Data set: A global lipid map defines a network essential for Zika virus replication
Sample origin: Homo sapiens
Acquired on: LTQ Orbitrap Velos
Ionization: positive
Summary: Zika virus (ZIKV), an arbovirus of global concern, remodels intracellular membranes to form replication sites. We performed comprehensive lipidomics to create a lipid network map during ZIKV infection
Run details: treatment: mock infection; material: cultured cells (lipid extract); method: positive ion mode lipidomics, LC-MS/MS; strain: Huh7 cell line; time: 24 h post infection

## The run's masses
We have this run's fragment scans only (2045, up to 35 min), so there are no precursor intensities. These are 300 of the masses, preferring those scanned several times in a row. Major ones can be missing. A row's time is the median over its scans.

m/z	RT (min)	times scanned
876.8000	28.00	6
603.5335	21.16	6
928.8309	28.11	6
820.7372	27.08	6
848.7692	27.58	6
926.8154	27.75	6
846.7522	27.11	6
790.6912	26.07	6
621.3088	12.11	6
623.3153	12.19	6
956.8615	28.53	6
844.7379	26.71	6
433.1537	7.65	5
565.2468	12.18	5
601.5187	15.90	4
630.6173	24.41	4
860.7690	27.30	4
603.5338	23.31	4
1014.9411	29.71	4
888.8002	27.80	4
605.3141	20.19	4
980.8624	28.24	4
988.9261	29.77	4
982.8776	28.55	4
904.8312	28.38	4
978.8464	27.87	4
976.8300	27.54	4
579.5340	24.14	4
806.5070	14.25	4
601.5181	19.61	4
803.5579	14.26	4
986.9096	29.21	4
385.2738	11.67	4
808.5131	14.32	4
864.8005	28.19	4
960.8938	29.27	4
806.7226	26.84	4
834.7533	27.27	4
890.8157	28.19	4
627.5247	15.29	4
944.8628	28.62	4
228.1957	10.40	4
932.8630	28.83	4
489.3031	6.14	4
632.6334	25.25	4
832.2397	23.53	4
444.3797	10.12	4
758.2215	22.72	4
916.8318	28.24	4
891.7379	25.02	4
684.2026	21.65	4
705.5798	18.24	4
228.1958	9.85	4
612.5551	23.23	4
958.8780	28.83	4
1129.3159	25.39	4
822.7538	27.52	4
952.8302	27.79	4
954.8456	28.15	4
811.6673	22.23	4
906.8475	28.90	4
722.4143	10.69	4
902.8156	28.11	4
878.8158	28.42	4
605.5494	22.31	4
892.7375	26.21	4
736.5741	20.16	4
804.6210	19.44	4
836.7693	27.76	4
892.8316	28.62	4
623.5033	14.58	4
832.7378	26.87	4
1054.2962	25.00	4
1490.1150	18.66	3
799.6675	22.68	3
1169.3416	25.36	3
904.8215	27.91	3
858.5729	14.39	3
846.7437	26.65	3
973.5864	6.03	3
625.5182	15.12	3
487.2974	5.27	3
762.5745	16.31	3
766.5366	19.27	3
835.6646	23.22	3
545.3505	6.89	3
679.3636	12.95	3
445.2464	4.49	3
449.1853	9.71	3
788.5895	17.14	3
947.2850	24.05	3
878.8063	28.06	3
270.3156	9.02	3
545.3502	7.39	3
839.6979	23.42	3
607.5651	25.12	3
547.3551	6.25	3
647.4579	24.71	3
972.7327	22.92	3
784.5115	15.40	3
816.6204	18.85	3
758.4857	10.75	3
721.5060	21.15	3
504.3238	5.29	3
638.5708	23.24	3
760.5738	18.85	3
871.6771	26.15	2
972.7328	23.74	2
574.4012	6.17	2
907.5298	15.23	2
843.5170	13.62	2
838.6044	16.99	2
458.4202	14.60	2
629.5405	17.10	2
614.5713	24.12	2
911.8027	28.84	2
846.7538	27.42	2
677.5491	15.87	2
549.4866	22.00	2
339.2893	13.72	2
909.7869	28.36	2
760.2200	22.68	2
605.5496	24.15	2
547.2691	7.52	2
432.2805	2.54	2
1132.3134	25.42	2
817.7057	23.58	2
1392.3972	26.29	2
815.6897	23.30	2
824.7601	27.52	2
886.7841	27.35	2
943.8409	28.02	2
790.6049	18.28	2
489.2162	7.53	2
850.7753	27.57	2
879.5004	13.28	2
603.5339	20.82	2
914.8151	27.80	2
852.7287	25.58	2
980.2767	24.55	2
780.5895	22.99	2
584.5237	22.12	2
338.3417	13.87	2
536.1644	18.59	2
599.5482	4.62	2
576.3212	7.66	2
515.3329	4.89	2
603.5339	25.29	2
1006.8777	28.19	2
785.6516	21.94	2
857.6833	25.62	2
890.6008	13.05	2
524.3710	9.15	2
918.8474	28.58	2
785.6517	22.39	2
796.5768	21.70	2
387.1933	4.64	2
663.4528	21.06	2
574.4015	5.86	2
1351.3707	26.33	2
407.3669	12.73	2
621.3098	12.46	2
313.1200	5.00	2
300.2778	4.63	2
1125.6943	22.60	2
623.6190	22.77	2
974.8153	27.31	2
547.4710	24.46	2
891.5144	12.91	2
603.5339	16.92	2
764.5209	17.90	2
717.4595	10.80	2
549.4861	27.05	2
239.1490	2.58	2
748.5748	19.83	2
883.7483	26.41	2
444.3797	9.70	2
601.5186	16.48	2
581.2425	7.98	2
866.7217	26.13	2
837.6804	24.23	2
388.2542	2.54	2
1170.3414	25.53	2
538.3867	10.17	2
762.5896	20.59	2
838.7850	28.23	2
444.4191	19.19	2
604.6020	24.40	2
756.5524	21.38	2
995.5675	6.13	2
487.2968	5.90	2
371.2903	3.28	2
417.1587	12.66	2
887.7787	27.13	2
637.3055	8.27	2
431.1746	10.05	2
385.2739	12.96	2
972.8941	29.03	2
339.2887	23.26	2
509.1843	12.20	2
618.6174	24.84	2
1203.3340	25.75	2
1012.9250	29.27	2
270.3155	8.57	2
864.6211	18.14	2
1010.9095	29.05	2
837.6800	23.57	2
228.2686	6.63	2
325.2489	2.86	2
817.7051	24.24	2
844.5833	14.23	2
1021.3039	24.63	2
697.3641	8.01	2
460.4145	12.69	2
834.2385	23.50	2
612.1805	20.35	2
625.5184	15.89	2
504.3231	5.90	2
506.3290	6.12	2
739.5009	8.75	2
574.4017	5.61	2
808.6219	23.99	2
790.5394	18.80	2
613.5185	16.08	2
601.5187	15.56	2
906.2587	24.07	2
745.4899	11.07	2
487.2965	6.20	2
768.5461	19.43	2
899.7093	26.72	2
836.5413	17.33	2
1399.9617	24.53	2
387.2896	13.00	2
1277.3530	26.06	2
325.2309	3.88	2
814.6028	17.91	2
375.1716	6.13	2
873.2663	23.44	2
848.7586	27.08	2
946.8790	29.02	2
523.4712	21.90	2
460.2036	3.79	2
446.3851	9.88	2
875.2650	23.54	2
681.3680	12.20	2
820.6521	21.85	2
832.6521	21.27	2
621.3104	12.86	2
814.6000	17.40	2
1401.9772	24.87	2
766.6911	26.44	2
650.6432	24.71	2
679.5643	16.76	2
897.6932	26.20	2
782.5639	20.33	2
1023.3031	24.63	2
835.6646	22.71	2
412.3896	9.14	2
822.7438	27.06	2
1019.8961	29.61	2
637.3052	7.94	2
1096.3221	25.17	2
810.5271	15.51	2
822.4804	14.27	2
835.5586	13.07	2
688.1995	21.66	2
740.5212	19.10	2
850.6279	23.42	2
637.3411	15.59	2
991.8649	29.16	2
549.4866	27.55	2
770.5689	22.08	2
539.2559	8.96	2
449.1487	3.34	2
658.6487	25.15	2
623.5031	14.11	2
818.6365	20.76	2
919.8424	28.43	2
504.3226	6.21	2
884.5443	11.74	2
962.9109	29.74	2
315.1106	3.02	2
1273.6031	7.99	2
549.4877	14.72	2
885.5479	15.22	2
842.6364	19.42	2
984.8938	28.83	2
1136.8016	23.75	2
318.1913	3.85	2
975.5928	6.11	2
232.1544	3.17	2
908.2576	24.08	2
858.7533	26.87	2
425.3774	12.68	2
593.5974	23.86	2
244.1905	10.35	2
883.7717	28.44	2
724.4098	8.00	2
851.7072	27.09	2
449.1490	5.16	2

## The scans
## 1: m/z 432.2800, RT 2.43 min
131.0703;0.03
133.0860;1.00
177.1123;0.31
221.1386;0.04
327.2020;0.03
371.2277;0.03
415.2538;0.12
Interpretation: [M+NH4]+ of C18H38O10: Nonaethylene glycol, OCCOCCOCCOCCOCCOCCOCCOCCOCCO. Class: Organooxygen compounds.
Chance of each structure for C18H38O10 [M+NH4]+: Nonaethylene glycol, OCCOCCOCCOCCOCCOCCOCCOCCOCCO (92%); not listed (8%)
Peaks: 133.0860 C6H13O3+ (piece *CCOCCOCCO); 177.1123 C8H17O4+ (piece *CCOCCOCCOCCO); 221.1386 C10H21O5+ (piece *CCOCCOCCOCCOCCO); 415.2538 C18H39O10+ (loss of NH3)

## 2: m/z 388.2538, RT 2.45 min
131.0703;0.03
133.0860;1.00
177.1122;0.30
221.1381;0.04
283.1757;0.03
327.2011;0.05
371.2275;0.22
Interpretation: [M+NH4]+ of C16H34O9: Octaethylene glycol, OCCOCCOCCOCCOCCOCCOCCOCCO.
Chance of each structure for C16H34O9 [M+NH4]+: Octaethylene glycol, OCCOCCOCCOCCOCCOCCOCCOCCO (92%); not listed (8%)
Peaks: 133.0860 C6H13O3+ (piece *CCOCCOCCO); 177.1122 C8H17O4+ (piece *CCOCCOCCOCCO); 327.2011 C14H31O8+ (piece *OCCOCCOCCOCCOCCOCCOCCO); 371.2275 C16H35O9+ (loss of NH3)

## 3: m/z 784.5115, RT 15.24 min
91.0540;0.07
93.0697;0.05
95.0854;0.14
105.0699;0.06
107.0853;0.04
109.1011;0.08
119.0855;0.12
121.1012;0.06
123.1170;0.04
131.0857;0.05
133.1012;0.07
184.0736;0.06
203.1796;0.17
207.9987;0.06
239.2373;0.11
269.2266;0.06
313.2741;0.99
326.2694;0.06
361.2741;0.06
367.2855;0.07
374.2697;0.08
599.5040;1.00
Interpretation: Fragments are those of a phosphatidylserine. Mass fits PS 36:4, C42H74NO10P, as [M+H]+.
Peaks: 91.0540 C7H7+; 93.0697 C7H9+; 95.0854 C7H11+; 105.0699 C8H9+; 107.0853 C8H11+; 109.1011 C8H13+; 119.0855 C9H11+; 121.1012 C9H13+; 123.1170 C9H15+; 131.0857 C10H11+; 133.1012 C10H13+; 203.1796 C15H23+; 239.2373 C16H31O+; 269.2266 C20H29+; 313.2741 C19H37O3+; 326.2694 C19H36NO3+; 361.2741 C23H37O3+; 367.2855 C22H39O4+; 374.2697 C23H36NO3+; 599.5040 C39H67O4+

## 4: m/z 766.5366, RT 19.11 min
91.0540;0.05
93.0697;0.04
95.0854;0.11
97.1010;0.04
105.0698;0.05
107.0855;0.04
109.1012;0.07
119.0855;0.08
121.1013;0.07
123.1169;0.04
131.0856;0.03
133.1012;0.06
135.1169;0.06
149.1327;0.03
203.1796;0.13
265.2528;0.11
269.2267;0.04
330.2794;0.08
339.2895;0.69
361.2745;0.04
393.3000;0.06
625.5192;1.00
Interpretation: Fragments are those of a phosphatidylethanolamine. Mass fits PE 38:5, C43H76NO8P, as [M+H]+.
Peaks: 91.0540 C7H7+; 93.0697 C7H9+; 95.0854 C7H11+; 97.1010 C7H13+; 105.0698 C8H9+; 107.0855 C8H11+; 109.1012 C8H13+; 119.0855 C9H11+; 121.1013 C9H13+; 133.1012 C10H13+; 135.1169 C10H15+; 203.1796 C15H23+; 265.2528 C18H33O+; 330.2794 C22H36NO+; 339.2895 C21H39O3+; 393.3000 C24H41O4+; 625.5192 C41H69O4+

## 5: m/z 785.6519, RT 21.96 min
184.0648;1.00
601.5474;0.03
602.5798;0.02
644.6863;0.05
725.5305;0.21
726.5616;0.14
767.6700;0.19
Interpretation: Likely the lipid SM 40:2;O2 (C45H89N2O6P, [M+H]+).

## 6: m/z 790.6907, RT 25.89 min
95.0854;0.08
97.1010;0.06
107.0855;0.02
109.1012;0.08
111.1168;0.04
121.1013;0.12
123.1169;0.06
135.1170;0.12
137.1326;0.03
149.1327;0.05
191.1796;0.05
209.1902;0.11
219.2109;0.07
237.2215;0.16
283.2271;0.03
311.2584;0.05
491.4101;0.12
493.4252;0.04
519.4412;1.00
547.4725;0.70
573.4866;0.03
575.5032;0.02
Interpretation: [M+NH4]+ of TG 46:3, C49H88O6 (rule-based lipid annotation).
Peaks: 95.0854 C7H11+; 97.1010 C7H13+; 109.1012 C8H13+; 121.1013 C9H13+; 123.1169 C9H15+; 135.1170 C10H15+; 149.1327 C11H17+; 191.1796 C14H23+; 209.1902 C14H25O+; 219.2109 C16H27+; 237.2215 C16H29O+; 311.2584 C19H35O3+; 491.4101 C31H55O4+; 493.4252 C31H57O4+; 519.4412 C33H59O4+; 547.4725 C35H63O4+

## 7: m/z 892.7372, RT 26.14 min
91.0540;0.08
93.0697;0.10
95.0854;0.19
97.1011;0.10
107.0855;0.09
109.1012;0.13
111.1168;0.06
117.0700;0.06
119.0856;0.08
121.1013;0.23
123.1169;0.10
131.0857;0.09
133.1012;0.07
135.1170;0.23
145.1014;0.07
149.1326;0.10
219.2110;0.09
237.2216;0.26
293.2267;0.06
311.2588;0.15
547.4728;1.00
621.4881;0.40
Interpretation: [M+NH4]+ of TG 54:8, C57H94O6 (rule-based lipid annotation).
Peaks: 91.0540 C7H7+; 93.0697 C7H9+; 95.0854 C7H11+; 97.1011 C7H13+; 107.0855 C8H11+; 109.1012 C8H13+; 111.1168 C8H15+; 117.0700 C9H9+; 119.0856 C9H11+; 121.1013 C9H13+; 123.1169 C9H15+; 131.0857 C10H11+; 133.1012 C10H13+; 135.1170 C10H15+; 145.1014 C11H13+; 149.1326 C11H17+; 219.2110 C16H27+; 237.2216 C16H29O+; 293.2267 C22H29+; 311.2588 C19H35O3+; 547.4728 C35H63O4+; 621.4881 C41H65O4+

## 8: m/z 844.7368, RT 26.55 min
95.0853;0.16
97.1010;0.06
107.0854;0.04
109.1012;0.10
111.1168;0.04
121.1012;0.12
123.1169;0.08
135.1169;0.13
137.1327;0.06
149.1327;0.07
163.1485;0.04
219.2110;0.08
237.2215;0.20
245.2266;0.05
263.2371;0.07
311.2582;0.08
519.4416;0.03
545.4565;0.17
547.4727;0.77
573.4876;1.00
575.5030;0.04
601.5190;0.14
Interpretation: Level 3: TG 50:4 | C53H94O6 | [M+NH4]+. Only the total of carbons and double bonds is known.
Peaks: 95.0853 C7H11+; 97.1010 C7H13+; 109.1012 C8H13+; 121.1012 C9H13+; 123.1169 C9H15+; 135.1169 C10H15+; 137.1327 C10H17+; 149.1327 C11H17+; 219.2110 C16H27+; 237.2215 C16H29O+; 245.2266 C18H29+; 263.2371 C18H31O+; 311.2582 C19H35O3+; 545.4565 C35H61O4+; 547.4727 C35H63O4+; 573.4876 C37H65O4+; 575.5030 C37H67O4+; 601.5190 C39H69O4+

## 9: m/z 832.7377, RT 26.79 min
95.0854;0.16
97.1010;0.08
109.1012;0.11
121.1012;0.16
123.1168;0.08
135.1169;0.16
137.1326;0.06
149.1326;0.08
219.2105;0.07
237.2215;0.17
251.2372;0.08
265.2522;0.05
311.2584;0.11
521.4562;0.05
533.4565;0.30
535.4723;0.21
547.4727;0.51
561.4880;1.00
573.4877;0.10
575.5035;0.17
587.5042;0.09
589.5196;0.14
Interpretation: Lipid: TG 49:3 (C52H94O6, [M+NH4]+).
Peaks: 95.0854 C7H11+; 97.1010 C7H13+; 109.1012 C8H13+; 121.1012 C9H13+; 123.1168 C9H15+; 135.1169 C10H15+; 137.1326 C10H17+; 149.1326 C11H17+; 219.2105 C16H27+; 237.2215 C16H29O+; 251.2372 C17H31O+; 265.2522 C18H33O+; 311.2584 C19H35O3+; 521.4562 C33H61O4+; 533.4565 C34H61O4+; 535.4723 C34H63O4+; 547.4727 C35H63O4+; 561.4880 C36H65O4+; 573.4877 C37H65O4+; 575.5035 C37H67O4+; 587.5042 C38H67O4+; 589.5196 C38H69O4+

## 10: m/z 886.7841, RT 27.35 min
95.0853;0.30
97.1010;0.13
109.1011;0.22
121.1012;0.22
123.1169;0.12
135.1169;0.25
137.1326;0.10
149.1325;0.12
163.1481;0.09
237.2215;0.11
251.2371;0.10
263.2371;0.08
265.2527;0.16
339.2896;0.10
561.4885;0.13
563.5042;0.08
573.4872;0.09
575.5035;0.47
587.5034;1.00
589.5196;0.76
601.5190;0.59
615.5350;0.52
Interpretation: Lipid: TG 53:4 (C56H100O6, [M+NH4]+).
Peaks: 95.0853 C7H11+; 97.1010 C7H13+; 109.1011 C8H13+; 121.1012 C9H13+; 123.1169 C9H15+; 135.1169 C10H15+; 137.1326 C10H17+; 149.1325 C11H17+; 163.1481 C12H19+; 237.2215 C16H29O+; 251.2371 C17H31O+; 263.2371 C18H31O+; 265.2527 C18H33O+; 339.2896 C21H39O3+; 561.4885 C36H65O4+; 563.5042 C36H67O4+; 573.4872 C37H65O4+; 575.5035 C37H67O4+; 587.5034 C38H67O4+; 589.5196 C38H69O4+; 601.5190 C39H69O4+; 615.5350 C40H71O4+

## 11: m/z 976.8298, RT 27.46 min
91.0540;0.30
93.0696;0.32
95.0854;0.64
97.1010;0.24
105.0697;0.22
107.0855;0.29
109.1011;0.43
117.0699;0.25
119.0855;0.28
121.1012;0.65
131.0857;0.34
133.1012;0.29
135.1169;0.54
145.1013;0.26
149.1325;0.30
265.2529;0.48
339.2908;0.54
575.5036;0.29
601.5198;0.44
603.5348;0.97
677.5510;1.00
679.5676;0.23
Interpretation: Level 3: TG 60:8 | C63H106O6 | [M+NH4]+. Only the total of carbons and double bonds is known.
Peaks: 91.0540 C7H7+; 93.0696 C7H9+; 95.0854 C7H11+; 97.1010 C7H13+; 105.0697 C8H9+; 107.0855 C8H11+; 109.1011 C8H13+; 117.0699 C9H9+; 119.0855 C9H11+; 121.1012 C9H13+; 131.0857 C10H11+; 133.1012 C10H13+; 135.1169 C10H15+; 145.1013 C11H13+; 149.1325 C11H17+; 265.2529 C18H33O+; 339.2908 C21H39O3+; 575.5036 C37H67O4+; 601.5198 C39H69O4+; 603.5348 C39H71O4+; 677.5510 C45H73O4+; 679.5676 C45H75O4+

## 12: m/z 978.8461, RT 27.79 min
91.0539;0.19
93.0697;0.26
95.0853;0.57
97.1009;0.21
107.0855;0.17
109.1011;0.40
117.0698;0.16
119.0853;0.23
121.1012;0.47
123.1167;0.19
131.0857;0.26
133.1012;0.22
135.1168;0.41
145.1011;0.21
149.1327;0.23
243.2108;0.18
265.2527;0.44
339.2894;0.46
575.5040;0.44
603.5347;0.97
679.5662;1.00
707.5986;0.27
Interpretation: Level 3: TG 60:7 | C63H108O6 | [M+NH4]+.
Peaks: 91.0539 C7H7+; 93.0697 C7H9+; 95.0853 C7H11+; 97.1009 C7H13+; 107.0855 C8H11+; 109.1011 C8H13+; 117.0698 C9H9+; 119.0853 C9H11+; 121.1012 C9H13+; 123.1167 C9H15+; 131.0857 C10H11+; 133.1012 C10H13+; 135.1168 C10H15+; 145.1011 C11H13+; 149.1327 C11H17+; 243.2108 C18H27+; 265.2527 C18H33O+; 339.2894 C21H39O3+; 575.5040 C37H67O4+; 603.5347 C39H71O4+; 679.5662 C45H75O4+; 707.5986 C47H79O4+

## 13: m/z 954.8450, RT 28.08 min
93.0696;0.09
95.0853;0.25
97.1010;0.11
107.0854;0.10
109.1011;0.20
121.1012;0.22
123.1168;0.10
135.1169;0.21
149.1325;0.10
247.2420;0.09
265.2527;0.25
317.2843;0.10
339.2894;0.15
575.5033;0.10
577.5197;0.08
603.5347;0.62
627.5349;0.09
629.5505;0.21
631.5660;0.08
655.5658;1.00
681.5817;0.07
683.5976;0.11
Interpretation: Lipid: TG 58:5 (C61H108O6, [M+NH4]+).
Peaks: 93.0696 C7H9+; 95.0853 C7H11+; 97.1010 C7H13+; 107.0854 C8H11+; 109.1011 C8H13+; 121.1012 C9H13+; 123.1168 C9H15+; 135.1169 C10H15+; 149.1325 C11H17+; 247.2420 C18H31+; 265.2527 C18H33O+; 317.2843 C22H37O+; 339.2894 C21H39O3+; 575.5033 C37H67O4+; 577.5197 C37H69O4+; 603.5347 C39H71O4+; 627.5349 C41H71O4+; 629.5505 C41H73O4+; 631.5660 C41H75O4+; 655.5658 C43H75O4+; 681.5817 C45H77O4+; 683.5976 C45H79O4+

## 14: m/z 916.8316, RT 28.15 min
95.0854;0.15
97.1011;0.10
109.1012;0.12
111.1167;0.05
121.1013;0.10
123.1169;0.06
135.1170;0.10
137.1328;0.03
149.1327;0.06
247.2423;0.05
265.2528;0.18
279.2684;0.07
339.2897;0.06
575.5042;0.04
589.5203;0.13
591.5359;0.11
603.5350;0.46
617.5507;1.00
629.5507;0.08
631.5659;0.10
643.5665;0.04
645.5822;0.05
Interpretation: triacylglycerol; TG 55:3; C58H106O6; [M+NH4]+.
Peaks: 95.0854 C7H11+; 97.1011 C7H13+; 109.1012 C8H13+; 111.1167 C8H15+; 121.1013 C9H13+; 123.1169 C9H15+; 135.1170 C10H15+; 149.1327 C11H17+; 247.2423 C18H31+; 265.2528 C18H33O+; 279.2684 C19H35O+; 339.2897 C21H39O3+; 589.5203 C38H69O4+; 591.5359 C38H71O4+; 603.5350 C39H71O4+; 617.5507 C40H73O4+; 629.5507 C41H73O4+; 631.5659 C41H75O4+; 645.5822 C42H77O4+

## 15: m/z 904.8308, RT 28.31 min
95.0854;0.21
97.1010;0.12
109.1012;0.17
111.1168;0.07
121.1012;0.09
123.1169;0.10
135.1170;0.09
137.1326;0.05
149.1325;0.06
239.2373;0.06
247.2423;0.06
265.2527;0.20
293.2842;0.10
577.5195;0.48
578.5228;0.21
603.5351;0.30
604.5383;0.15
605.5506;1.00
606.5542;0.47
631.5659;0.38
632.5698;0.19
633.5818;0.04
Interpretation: triacylglycerol; TG 54:2; C57H106O6; [M+NH4]+. Sum composition; the individual chains are not resolved.
Peaks: 95.0854 C7H11+; 97.1010 C7H13+; 109.1012 C8H13+; 111.1168 C8H15+; 121.1012 C9H13+; 123.1169 C9H15+; 135.1170 C10H15+; 137.1326 C10H17+; 149.1325 C11H17+; 239.2373 C16H31O+; 247.2423 C18H31+; 265.2527 C18H33O+; 293.2842 C20H37O+; 577.5195 C37H69O4+; 603.5351 C39H71O4+; 605.5506 C39H73O4+; 631.5659 C41H75O4+; 633.5818 C41H77O4+

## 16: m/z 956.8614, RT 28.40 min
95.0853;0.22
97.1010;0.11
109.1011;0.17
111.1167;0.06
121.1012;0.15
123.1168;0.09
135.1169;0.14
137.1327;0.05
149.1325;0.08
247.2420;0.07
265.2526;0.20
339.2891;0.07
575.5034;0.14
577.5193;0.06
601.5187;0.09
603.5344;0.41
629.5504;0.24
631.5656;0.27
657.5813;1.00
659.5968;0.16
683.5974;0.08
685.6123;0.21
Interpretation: Level 3: TG 58:4 | C61H110O6 | [M+NH4]+.
Peaks: 95.0853 C7H11+; 97.1010 C7H13+; 109.1011 C8H13+; 111.1167 C8H15+; 121.1012 C9H13+; 123.1168 C9H15+; 135.1169 C10H15+; 137.1327 C10H17+; 149.1325 C11H17+; 247.2420 C18H31+; 265.2526 C18H33O+; 339.2891 C21H39O3+; 575.5034 C37H67O4+; 577.5193 C37H69O4+; 601.5187 C39H69O4+; 603.5344 C39H71O4+; 629.5504 C41H73O4+; 631.5656 C41H75O4+; 657.5813 C43H77O4+; 659.5968 C43H79O4+; 683.5974 C45H79O4+; 685.6123 C45H81O4+

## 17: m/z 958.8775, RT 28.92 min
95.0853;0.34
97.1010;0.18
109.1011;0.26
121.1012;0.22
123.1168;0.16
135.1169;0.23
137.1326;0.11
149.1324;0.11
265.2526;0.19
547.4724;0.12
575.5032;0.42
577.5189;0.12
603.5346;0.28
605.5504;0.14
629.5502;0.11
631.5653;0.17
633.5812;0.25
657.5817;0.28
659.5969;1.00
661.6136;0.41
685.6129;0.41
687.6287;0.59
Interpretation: [M+NH4]+ of TG 58:3, C61H112O6 (rule-based lipid annotation).
Peaks: 95.0853 C7H11+; 97.1010 C7H13+; 109.1011 C8H13+; 121.1012 C9H13+; 123.1168 C9H15+; 135.1169 C10H15+; 137.1326 C10H17+; 149.1324 C11H17+; 265.2526 C18H33O+; 547.4724 C35H63O4+; 575.5032 C37H67O4+; 577.5189 C37H69O4+; 603.5346 C39H71O4+; 605.5504 C39H73O4+; 629.5502 C41H73O4+; 631.5653 C41H75O4+; 633.5812 C41H77O4+; 657.5817 C43H77O4+; 659.5969 C43H79O4+; 661.6136 C43H81O4+; 685.6129 C45H81O4+; 687.6287 C45H83O4+

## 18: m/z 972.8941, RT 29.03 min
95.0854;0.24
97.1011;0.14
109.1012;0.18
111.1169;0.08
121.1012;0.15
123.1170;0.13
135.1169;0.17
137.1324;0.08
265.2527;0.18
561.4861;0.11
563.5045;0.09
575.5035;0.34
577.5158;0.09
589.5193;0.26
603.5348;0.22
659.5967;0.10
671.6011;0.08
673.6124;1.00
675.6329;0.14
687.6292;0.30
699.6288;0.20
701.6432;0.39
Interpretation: [M+NH4]+ of TG 59:3, C62H114O6 (rule-based lipid annotation).
Peaks: 95.0854 C7H11+; 97.1011 C7H13+; 109.1012 C8H13+; 111.1169 C8H15+; 121.1012 C9H13+; 123.1170 C9H15+; 135.1169 C10H15+; 137.1324 C10H17+; 265.2527 C18H33O+; 561.4861 C36H65O4+; 563.5045 C36H67O4+; 575.5035 C37H67O4+; 589.5193 C38H69O4+; 603.5348 C39H71O4+; 659.5967 C43H79O4+; 673.6124 C44H81O4+; 687.6292 C45H83O4+; 699.6288 C46H83O4+; 701.6432 C46H85O4+

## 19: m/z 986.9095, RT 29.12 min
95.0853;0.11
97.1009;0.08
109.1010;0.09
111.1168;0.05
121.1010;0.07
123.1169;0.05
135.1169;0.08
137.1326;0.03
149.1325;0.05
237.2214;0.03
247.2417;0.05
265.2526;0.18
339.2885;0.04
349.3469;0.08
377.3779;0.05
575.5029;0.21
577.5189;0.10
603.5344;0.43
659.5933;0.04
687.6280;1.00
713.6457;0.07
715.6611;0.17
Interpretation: Level 3: TG 60:3 | C63H116O6 | [M+NH4]+.
Peaks: 95.0853 C7H11+; 97.1009 C7H13+; 109.1010 C8H13+; 111.1168 C8H15+; 121.1010 C9H13+; 123.1169 C9H15+; 135.1169 C10H15+; 149.1325 C11H17+; 247.2417 C18H31+; 265.2526 C18H33O+; 349.3469 C24H45O+; 377.3779 C26H49O+; 575.5029 C37H67O4+; 577.5189 C37H69O4+; 603.5344 C39H71O4+; 687.6280 C45H83O4+; 713.6457 C47H85O4+; 715.6611 C47H87O4+

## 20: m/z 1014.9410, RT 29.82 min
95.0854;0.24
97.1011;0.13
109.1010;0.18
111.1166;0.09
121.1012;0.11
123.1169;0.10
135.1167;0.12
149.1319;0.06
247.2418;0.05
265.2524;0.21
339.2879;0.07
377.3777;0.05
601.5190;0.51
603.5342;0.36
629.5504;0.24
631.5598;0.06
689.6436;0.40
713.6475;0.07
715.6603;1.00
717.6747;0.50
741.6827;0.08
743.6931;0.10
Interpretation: [M+NH4]+ of TG 62:3, C65H120O6 (rule-based lipid annotation).
Peaks: 95.0854 C7H11+; 97.1011 C7H13+; 109.1010 C8H13+; 111.1166 C8H15+; 121.1012 C9H13+; 123.1169 C9H15+; 135.1167 C10H15+; 149.1319 C11H17+; 247.2418 C18H31+; 265.2524 C18H33O+; 339.2879 C21H39O3+; 377.3777 C26H49O+; 601.5190 C39H69O4+; 603.5342 C39H71O4+; 629.5504 C41H73O4+; 689.6436 C45H85O4+; 713.6475 C47H85O4+; 715.6603 C47H87O4+; 717.6747 C47H89O4+; 743.6931 C49H91O4+

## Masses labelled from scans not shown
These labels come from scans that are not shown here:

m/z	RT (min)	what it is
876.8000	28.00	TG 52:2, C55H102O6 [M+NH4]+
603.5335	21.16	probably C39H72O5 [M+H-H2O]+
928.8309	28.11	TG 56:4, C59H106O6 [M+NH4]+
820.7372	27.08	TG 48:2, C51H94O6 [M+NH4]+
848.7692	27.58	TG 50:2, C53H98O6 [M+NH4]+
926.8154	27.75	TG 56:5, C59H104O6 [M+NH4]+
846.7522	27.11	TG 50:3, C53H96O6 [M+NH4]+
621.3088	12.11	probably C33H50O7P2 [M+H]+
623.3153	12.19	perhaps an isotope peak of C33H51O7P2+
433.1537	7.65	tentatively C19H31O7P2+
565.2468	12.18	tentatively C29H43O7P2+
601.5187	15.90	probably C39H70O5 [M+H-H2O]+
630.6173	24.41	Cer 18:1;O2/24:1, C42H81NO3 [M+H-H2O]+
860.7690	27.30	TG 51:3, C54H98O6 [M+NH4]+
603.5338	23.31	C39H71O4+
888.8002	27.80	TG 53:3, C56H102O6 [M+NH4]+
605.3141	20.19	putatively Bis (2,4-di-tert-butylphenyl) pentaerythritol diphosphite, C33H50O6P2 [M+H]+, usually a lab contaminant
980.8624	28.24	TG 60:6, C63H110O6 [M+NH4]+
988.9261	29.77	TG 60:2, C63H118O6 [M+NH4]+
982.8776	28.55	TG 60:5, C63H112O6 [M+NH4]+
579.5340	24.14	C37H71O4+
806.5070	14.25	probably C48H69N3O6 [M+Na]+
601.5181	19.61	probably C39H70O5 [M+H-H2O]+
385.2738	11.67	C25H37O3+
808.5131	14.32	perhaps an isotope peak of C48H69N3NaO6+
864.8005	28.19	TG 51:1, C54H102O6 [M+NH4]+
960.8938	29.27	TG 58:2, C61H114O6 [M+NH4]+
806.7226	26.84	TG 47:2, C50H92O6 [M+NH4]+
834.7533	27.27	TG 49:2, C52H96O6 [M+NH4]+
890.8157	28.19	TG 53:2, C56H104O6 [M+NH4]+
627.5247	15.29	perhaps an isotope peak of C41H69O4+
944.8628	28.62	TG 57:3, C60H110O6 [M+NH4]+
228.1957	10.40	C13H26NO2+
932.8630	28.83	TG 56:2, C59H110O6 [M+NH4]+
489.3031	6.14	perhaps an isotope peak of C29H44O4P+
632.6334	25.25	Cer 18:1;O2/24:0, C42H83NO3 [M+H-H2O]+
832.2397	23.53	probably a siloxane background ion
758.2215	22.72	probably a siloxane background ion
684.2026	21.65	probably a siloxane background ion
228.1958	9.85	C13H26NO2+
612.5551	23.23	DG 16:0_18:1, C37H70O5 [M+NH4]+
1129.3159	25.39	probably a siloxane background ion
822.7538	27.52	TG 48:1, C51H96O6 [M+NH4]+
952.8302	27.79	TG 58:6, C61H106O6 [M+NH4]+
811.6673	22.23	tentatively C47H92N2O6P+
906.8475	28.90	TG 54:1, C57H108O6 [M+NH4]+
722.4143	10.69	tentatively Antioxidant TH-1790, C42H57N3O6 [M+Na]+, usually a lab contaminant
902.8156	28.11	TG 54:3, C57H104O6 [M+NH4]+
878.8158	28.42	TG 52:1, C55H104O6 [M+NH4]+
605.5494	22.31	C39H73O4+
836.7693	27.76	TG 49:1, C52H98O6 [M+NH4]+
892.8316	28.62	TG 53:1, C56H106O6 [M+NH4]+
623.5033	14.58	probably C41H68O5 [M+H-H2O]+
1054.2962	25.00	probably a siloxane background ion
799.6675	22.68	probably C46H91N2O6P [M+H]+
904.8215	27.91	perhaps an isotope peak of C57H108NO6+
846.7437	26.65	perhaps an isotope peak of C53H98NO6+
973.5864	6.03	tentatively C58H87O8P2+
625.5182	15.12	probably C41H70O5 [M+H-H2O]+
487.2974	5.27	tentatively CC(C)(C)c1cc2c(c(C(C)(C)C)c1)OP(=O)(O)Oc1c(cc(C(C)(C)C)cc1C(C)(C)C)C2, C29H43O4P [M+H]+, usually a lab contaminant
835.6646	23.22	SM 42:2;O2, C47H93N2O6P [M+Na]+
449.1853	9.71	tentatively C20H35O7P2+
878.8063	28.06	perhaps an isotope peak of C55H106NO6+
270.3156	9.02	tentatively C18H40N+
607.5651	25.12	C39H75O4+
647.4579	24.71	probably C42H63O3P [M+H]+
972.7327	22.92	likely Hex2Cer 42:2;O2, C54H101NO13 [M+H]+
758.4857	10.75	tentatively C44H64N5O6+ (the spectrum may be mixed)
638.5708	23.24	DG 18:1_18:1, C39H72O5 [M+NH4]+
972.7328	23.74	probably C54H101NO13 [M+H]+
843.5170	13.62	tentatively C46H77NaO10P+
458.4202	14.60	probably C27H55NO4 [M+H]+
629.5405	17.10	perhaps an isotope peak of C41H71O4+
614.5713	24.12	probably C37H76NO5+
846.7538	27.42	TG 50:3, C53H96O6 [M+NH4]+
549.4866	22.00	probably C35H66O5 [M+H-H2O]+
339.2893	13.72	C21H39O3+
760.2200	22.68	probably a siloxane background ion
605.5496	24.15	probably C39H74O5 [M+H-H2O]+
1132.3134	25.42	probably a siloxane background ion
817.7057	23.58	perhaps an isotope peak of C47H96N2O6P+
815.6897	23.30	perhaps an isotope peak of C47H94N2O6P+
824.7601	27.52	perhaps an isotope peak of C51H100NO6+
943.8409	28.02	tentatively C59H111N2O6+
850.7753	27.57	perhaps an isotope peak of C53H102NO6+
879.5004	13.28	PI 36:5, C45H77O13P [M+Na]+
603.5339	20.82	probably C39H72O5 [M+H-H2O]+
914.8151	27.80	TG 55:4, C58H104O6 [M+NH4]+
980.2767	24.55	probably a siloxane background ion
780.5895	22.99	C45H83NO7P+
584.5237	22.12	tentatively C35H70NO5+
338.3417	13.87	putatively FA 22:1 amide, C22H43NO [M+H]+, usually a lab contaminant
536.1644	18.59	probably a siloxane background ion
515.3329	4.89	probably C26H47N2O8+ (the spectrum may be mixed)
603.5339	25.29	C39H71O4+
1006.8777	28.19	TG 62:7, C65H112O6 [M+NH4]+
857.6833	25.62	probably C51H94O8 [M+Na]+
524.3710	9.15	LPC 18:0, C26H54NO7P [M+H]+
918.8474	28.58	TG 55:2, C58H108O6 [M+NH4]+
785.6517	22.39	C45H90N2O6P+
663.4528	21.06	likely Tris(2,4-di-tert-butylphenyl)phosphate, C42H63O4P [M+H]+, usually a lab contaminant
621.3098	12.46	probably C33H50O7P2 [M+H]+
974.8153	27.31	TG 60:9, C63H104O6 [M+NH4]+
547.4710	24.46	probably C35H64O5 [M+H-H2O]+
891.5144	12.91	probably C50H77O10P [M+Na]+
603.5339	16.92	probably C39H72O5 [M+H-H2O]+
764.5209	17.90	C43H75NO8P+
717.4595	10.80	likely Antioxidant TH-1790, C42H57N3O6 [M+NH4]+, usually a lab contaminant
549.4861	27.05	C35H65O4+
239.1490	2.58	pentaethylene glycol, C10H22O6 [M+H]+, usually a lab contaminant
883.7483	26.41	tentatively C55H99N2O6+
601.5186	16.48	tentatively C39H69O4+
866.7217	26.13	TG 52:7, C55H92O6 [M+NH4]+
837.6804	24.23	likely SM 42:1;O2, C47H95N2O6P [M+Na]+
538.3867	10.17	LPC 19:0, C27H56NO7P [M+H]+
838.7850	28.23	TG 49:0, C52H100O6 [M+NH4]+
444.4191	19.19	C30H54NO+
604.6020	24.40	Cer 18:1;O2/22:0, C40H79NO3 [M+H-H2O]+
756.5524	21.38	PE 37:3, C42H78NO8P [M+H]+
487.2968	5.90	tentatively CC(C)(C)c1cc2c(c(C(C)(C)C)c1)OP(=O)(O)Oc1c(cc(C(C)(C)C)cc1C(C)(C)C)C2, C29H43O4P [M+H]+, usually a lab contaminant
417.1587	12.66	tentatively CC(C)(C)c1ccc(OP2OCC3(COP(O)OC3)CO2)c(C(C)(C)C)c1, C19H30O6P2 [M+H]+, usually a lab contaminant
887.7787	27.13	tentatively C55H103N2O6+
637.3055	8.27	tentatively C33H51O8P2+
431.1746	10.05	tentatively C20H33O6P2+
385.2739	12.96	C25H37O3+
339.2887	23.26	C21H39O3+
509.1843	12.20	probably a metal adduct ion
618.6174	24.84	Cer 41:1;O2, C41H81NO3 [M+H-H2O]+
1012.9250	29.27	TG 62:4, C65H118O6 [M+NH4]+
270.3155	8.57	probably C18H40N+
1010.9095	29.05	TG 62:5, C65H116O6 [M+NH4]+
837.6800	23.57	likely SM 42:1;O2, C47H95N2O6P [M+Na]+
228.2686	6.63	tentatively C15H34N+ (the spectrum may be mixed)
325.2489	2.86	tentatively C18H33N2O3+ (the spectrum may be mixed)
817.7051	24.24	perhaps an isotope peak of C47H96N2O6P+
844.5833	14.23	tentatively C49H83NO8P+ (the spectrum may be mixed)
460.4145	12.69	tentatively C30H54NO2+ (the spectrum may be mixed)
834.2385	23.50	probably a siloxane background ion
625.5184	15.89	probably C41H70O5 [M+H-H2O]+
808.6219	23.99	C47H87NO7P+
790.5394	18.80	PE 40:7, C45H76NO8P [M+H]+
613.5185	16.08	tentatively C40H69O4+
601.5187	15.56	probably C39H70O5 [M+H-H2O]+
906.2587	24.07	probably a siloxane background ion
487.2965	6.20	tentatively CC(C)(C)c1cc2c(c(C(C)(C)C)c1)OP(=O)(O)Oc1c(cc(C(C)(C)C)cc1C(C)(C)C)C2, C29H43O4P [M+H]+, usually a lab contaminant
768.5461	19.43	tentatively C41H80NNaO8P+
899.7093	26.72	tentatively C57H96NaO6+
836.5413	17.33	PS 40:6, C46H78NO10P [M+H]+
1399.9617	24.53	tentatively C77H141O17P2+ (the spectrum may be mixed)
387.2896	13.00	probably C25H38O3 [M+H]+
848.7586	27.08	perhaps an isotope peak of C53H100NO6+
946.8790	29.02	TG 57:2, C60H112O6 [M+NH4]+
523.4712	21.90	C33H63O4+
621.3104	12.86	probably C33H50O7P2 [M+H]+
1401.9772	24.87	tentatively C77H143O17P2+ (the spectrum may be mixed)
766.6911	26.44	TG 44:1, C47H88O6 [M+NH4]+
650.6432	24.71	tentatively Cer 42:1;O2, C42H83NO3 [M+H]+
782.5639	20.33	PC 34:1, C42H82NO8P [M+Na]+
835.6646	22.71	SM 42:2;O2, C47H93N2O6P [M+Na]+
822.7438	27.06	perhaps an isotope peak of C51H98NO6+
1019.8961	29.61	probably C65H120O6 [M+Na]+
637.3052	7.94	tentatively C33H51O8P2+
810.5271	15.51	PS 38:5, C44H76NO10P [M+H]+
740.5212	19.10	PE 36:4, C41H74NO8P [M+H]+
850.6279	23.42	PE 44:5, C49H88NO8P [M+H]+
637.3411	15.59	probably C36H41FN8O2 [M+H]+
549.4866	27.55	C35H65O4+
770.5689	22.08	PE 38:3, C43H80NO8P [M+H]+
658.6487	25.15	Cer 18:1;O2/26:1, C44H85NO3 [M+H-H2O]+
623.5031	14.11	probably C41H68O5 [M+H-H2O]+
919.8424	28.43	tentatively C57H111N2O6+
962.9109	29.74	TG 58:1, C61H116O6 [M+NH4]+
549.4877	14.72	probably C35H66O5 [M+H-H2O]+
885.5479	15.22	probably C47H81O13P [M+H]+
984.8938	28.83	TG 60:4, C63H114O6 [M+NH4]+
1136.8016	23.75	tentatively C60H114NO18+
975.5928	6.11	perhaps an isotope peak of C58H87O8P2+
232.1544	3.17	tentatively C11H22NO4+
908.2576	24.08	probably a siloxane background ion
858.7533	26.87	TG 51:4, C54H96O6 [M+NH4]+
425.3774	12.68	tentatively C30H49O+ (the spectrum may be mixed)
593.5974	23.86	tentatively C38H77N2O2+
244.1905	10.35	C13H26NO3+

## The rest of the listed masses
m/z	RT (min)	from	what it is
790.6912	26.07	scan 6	TG 46:3, C49H88O6 [M+NH4]+
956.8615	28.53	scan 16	TG 58:4, C61H110O6 [M+NH4]+
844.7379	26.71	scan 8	TG 50:4, C53H94O6 [M+NH4]+
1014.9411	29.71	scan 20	TG 62:3, C65H120O6 [M+NH4]+
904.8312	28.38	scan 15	TG 54:2, C57H106O6 [M+NH4]+
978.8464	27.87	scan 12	TG 60:7, C63H108O6 [M+NH4]+
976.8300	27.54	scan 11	TG 60:8, C63H106O6 [M+NH4]+
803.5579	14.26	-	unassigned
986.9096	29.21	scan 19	TG 60:3, C63H116O6 [M+NH4]+
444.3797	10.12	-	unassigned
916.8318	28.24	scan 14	TG 55:3, C58H106O6 [M+NH4]+
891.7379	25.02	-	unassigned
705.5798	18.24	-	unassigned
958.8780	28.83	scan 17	TG 58:3, C61H112O6 [M+NH4]+
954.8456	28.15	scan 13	TG 58:5, C61H108O6 [M+NH4]+
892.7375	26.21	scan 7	TG 54:8, C57H94O6 [M+NH4]+
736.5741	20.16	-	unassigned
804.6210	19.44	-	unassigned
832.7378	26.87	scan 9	TG 49:3, C52H94O6 [M+NH4]+
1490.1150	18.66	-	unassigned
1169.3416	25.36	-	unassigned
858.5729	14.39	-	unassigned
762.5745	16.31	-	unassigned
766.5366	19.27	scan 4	PE 38:5, C43H76NO8P [M+H]+
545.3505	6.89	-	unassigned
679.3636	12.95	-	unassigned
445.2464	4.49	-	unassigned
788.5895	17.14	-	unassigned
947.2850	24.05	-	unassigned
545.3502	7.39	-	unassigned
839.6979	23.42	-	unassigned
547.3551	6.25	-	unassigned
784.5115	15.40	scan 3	PS 36:4, C42H74NO10P [M+H]+
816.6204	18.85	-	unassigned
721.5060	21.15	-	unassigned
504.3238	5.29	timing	probably [M+NH4]+ of the molecule that gives 487.2974 (C29H43O4P), usually a lab contaminant
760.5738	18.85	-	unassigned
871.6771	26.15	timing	probably [M+Na]+ of the molecule that gives 866.7217 (TG 52:7)
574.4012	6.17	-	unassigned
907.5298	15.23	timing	probably [M+Na]+ of the molecule that gives 885.5479 (C47H81O13P)
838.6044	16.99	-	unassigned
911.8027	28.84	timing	probably [M+Na]+ of the molecule that gives 906.8475 (TG 54:1)
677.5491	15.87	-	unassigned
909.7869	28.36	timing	probably [M+Na]+ of the molecule that gives 904.8312 (TG 54:2)
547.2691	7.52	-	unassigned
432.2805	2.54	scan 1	Nonaethylene glycol, C18H38O10 [M+NH4]+, usually a lab contaminant
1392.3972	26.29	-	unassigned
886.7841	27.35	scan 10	TG 53:4, C56H100O6 [M+NH4]+
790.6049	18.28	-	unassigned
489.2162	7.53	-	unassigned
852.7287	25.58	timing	probably [M+NH4]+ of the molecule that gives 857.6833 (C51H94O8)
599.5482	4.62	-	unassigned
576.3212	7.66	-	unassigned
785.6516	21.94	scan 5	likely SM 40:2;O2, C45H89N2O6P [M+H]+
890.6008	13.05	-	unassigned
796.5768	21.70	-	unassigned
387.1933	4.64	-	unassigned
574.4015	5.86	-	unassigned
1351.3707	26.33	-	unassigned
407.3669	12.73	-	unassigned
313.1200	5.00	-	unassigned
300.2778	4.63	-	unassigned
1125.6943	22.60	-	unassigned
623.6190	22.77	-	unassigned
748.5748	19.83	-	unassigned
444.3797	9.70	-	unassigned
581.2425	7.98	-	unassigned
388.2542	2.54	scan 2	Octaethylene glycol, C16H34O9 [M+NH4]+, usually a lab contaminant
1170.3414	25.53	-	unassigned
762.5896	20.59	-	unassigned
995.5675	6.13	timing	probably [2M+Na]+ of the molecule that gives 487.2965 (C29H43O4P), usually a lab contaminant
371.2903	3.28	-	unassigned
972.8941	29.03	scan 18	TG 59:3, C62H114O6 [M+NH4]+
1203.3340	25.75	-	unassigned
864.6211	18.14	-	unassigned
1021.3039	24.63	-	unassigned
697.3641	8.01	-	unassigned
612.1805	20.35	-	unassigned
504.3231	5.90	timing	probably [M+NH4]+ of the molecule that gives 487.2968 (C29H43O4P), usually a lab contaminant
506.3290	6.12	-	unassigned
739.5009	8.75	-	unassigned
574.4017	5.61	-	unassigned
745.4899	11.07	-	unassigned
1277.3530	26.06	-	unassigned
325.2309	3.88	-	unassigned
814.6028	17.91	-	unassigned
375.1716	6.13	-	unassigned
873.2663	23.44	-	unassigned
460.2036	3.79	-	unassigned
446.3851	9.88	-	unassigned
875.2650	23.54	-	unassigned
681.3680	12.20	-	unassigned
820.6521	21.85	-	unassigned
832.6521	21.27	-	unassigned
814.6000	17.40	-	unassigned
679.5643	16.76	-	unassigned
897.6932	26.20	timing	probably [M+Na]+ of the molecule that gives 892.7375 (TG 54:8)
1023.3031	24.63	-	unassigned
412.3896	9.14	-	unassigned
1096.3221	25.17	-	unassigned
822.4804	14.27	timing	probably [M+K]+ of the molecule that gives 806.5070 (C48H69N3O6)
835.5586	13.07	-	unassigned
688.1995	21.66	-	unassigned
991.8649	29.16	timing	probably [M+Na]+ of the molecule that gives 986.9096 (TG 60:3)
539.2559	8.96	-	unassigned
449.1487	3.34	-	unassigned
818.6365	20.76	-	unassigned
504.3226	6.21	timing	probably [M+NH4]+ of the molecule that gives 487.2965 (C29H43O4P), usually a lab contaminant
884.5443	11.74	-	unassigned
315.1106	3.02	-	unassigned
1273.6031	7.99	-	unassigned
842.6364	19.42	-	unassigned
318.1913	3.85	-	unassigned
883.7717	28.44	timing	probably [M+Na]+ of the molecule that gives 878.8158 (TG 52:1)
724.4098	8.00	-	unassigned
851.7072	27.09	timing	probably [M+Na]+ of the molecule that gives 846.7522 (TG 50:3)
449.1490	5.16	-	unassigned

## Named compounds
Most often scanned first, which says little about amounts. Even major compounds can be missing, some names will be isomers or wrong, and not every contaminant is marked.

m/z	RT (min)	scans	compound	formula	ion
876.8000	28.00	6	TG 52:2	C55H102O6	[M+NH4]+
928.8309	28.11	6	TG 56:4	C59H106O6	[M+NH4]+
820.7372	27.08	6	TG 48:2	C51H94O6	[M+NH4]+
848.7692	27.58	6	TG 50:2	C53H98O6	[M+NH4]+
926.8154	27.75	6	TG 56:5	C59H104O6	[M+NH4]+
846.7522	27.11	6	TG 50:3	C53H96O6	[M+NH4]+
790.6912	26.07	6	TG 46:3	C49H88O6	[M+NH4]+
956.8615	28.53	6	TG 58:4	C61H110O6	[M+NH4]+
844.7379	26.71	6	TG 50:4	C53H94O6	[M+NH4]+
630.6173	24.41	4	Cer 18:1;O2/24:1	C42H81NO3	[M+H-H2O]+
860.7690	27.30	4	TG 51:3	C54H98O6	[M+NH4]+
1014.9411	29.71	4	TG 62:3	C65H120O6	[M+NH4]+
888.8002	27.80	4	TG 53:3	C56H102O6	[M+NH4]+
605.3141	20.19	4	putatively Bis (2,4-di-tert-butylphenyl) pentaerythritol diphosphite, usually a lab contaminant	C33H50O6P2	[M+H]+
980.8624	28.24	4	TG 60:6	C63H110O6	[M+NH4]+
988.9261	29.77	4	TG 60:2	C63H118O6	[M+NH4]+
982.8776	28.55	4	TG 60:5	C63H112O6	[M+NH4]+
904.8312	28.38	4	TG 54:2	C57H106O6	[M+NH4]+
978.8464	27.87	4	TG 60:7	C63H108O6	[M+NH4]+
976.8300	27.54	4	TG 60:8	C63H106O6	[M+NH4]+
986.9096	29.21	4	TG 60:3	C63H116O6	[M+NH4]+
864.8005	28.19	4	TG 51:1	C54H102O6	[M+NH4]+
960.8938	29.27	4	TG 58:2	C61H114O6	[M+NH4]+
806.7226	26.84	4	TG 47:2	C50H92O6	[M+NH4]+
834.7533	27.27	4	TG 49:2	C52H96O6	[M+NH4]+
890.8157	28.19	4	TG 53:2	C56H104O6	[M+NH4]+
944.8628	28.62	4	TG 57:3	C60H110O6	[M+NH4]+
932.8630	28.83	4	TG 56:2	C59H110O6	[M+NH4]+
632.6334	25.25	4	Cer 18:1;O2/24:0	C42H83NO3	[M+H-H2O]+
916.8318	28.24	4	TG 55:3	C58H106O6	[M+NH4]+
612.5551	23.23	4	DG 16:0_18:1	C37H70O5	[M+NH4]+
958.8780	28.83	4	TG 58:3	C61H112O6	[M+NH4]+
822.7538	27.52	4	TG 48:1	C51H96O6	[M+NH4]+
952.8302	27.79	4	TG 58:6	C61H106O6	[M+NH4]+
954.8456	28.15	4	TG 58:5	C61H108O6	[M+NH4]+
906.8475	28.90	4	TG 54:1	C57H108O6	[M+NH4]+
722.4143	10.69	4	tentatively Antioxidant TH-1790, usually a lab contaminant	C42H57N3O6	[M+Na]+
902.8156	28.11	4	TG 54:3	C57H104O6	[M+NH4]+
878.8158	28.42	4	TG 52:1	C55H104O6	[M+NH4]+
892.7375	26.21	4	TG 54:8	C57H94O6	[M+NH4]+
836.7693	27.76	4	TG 49:1	C52H98O6	[M+NH4]+
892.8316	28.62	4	TG 53:1	C56H106O6	[M+NH4]+
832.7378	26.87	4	TG 49:3	C52H94O6	[M+NH4]+
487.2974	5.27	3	tentatively CC(C)(C)c1cc2c(c(C(C)(C)C)c1)OP(=O)(O)Oc1c(cc(C(C)(C)C)cc1C(C)(C)C)C2, usually a lab contaminant	C29H43O4P	[M+H]+
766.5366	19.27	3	PE 38:5	C43H76NO8P	[M+H]+
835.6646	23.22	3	SM 42:2;O2	C47H93N2O6P	[M+Na]+
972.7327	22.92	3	likely Hex2Cer 42:2;O2	C54H101NO13	[M+H]+
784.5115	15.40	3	PS 36:4	C42H74NO10P	[M+H]+
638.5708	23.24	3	DG 18:1_18:1	C39H72O5	[M+NH4]+
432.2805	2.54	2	Nonaethylene glycol, usually a lab contaminant	C18H38O10	[M+NH4]+
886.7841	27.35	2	TG 53:4	C56H100O6	[M+NH4]+
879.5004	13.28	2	PI 36:5	C45H77O13P	[M+Na]+
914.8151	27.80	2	TG 55:4	C58H104O6	[M+NH4]+
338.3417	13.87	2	putatively FA 22:1 amide, usually a lab contaminant	C22H43NO	[M+H]+
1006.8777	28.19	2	TG 62:7	C65H112O6	[M+NH4]+
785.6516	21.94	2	likely SM 40:2;O2	C45H89N2O6P	[M+H]+
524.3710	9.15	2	LPC 18:0	C26H54NO7P	[M+H]+
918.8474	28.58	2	TG 55:2	C58H108O6	[M+NH4]+
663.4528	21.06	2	likely Tris(2,4-di-tert-butylphenyl)phosphate, usually a lab contaminant	C42H63O4P	[M+H]+
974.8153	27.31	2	TG 60:9	C63H104O6	[M+NH4]+
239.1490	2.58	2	pentaethylene glycol, usually a lab contaminant	C10H22O6	[M+H]+
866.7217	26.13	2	TG 52:7	C55H92O6	[M+NH4]+
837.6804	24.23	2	likely SM 42:1;O2	C47H95N2O6P	[M+Na]+
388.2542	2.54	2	Octaethylene glycol, usually a lab contaminant	C16H34O9	[M+NH4]+
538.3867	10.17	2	LPC 19:0	C27H56NO7P	[M+H]+
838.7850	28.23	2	TG 49:0	C52H100O6	[M+NH4]+
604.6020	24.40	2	Cer 18:1;O2/22:0	C40H79NO3	[M+H-H2O]+
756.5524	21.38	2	PE 37:3	C42H78NO8P	[M+H]+
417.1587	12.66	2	tentatively CC(C)(C)c1ccc(OP2OCC3(COP(O)OC3)CO2)c(C(C)(C)C)c1, usually a lab contaminant	C19H30O6P2	[M+H]+
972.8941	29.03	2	TG 59:3	C62H114O6	[M+NH4]+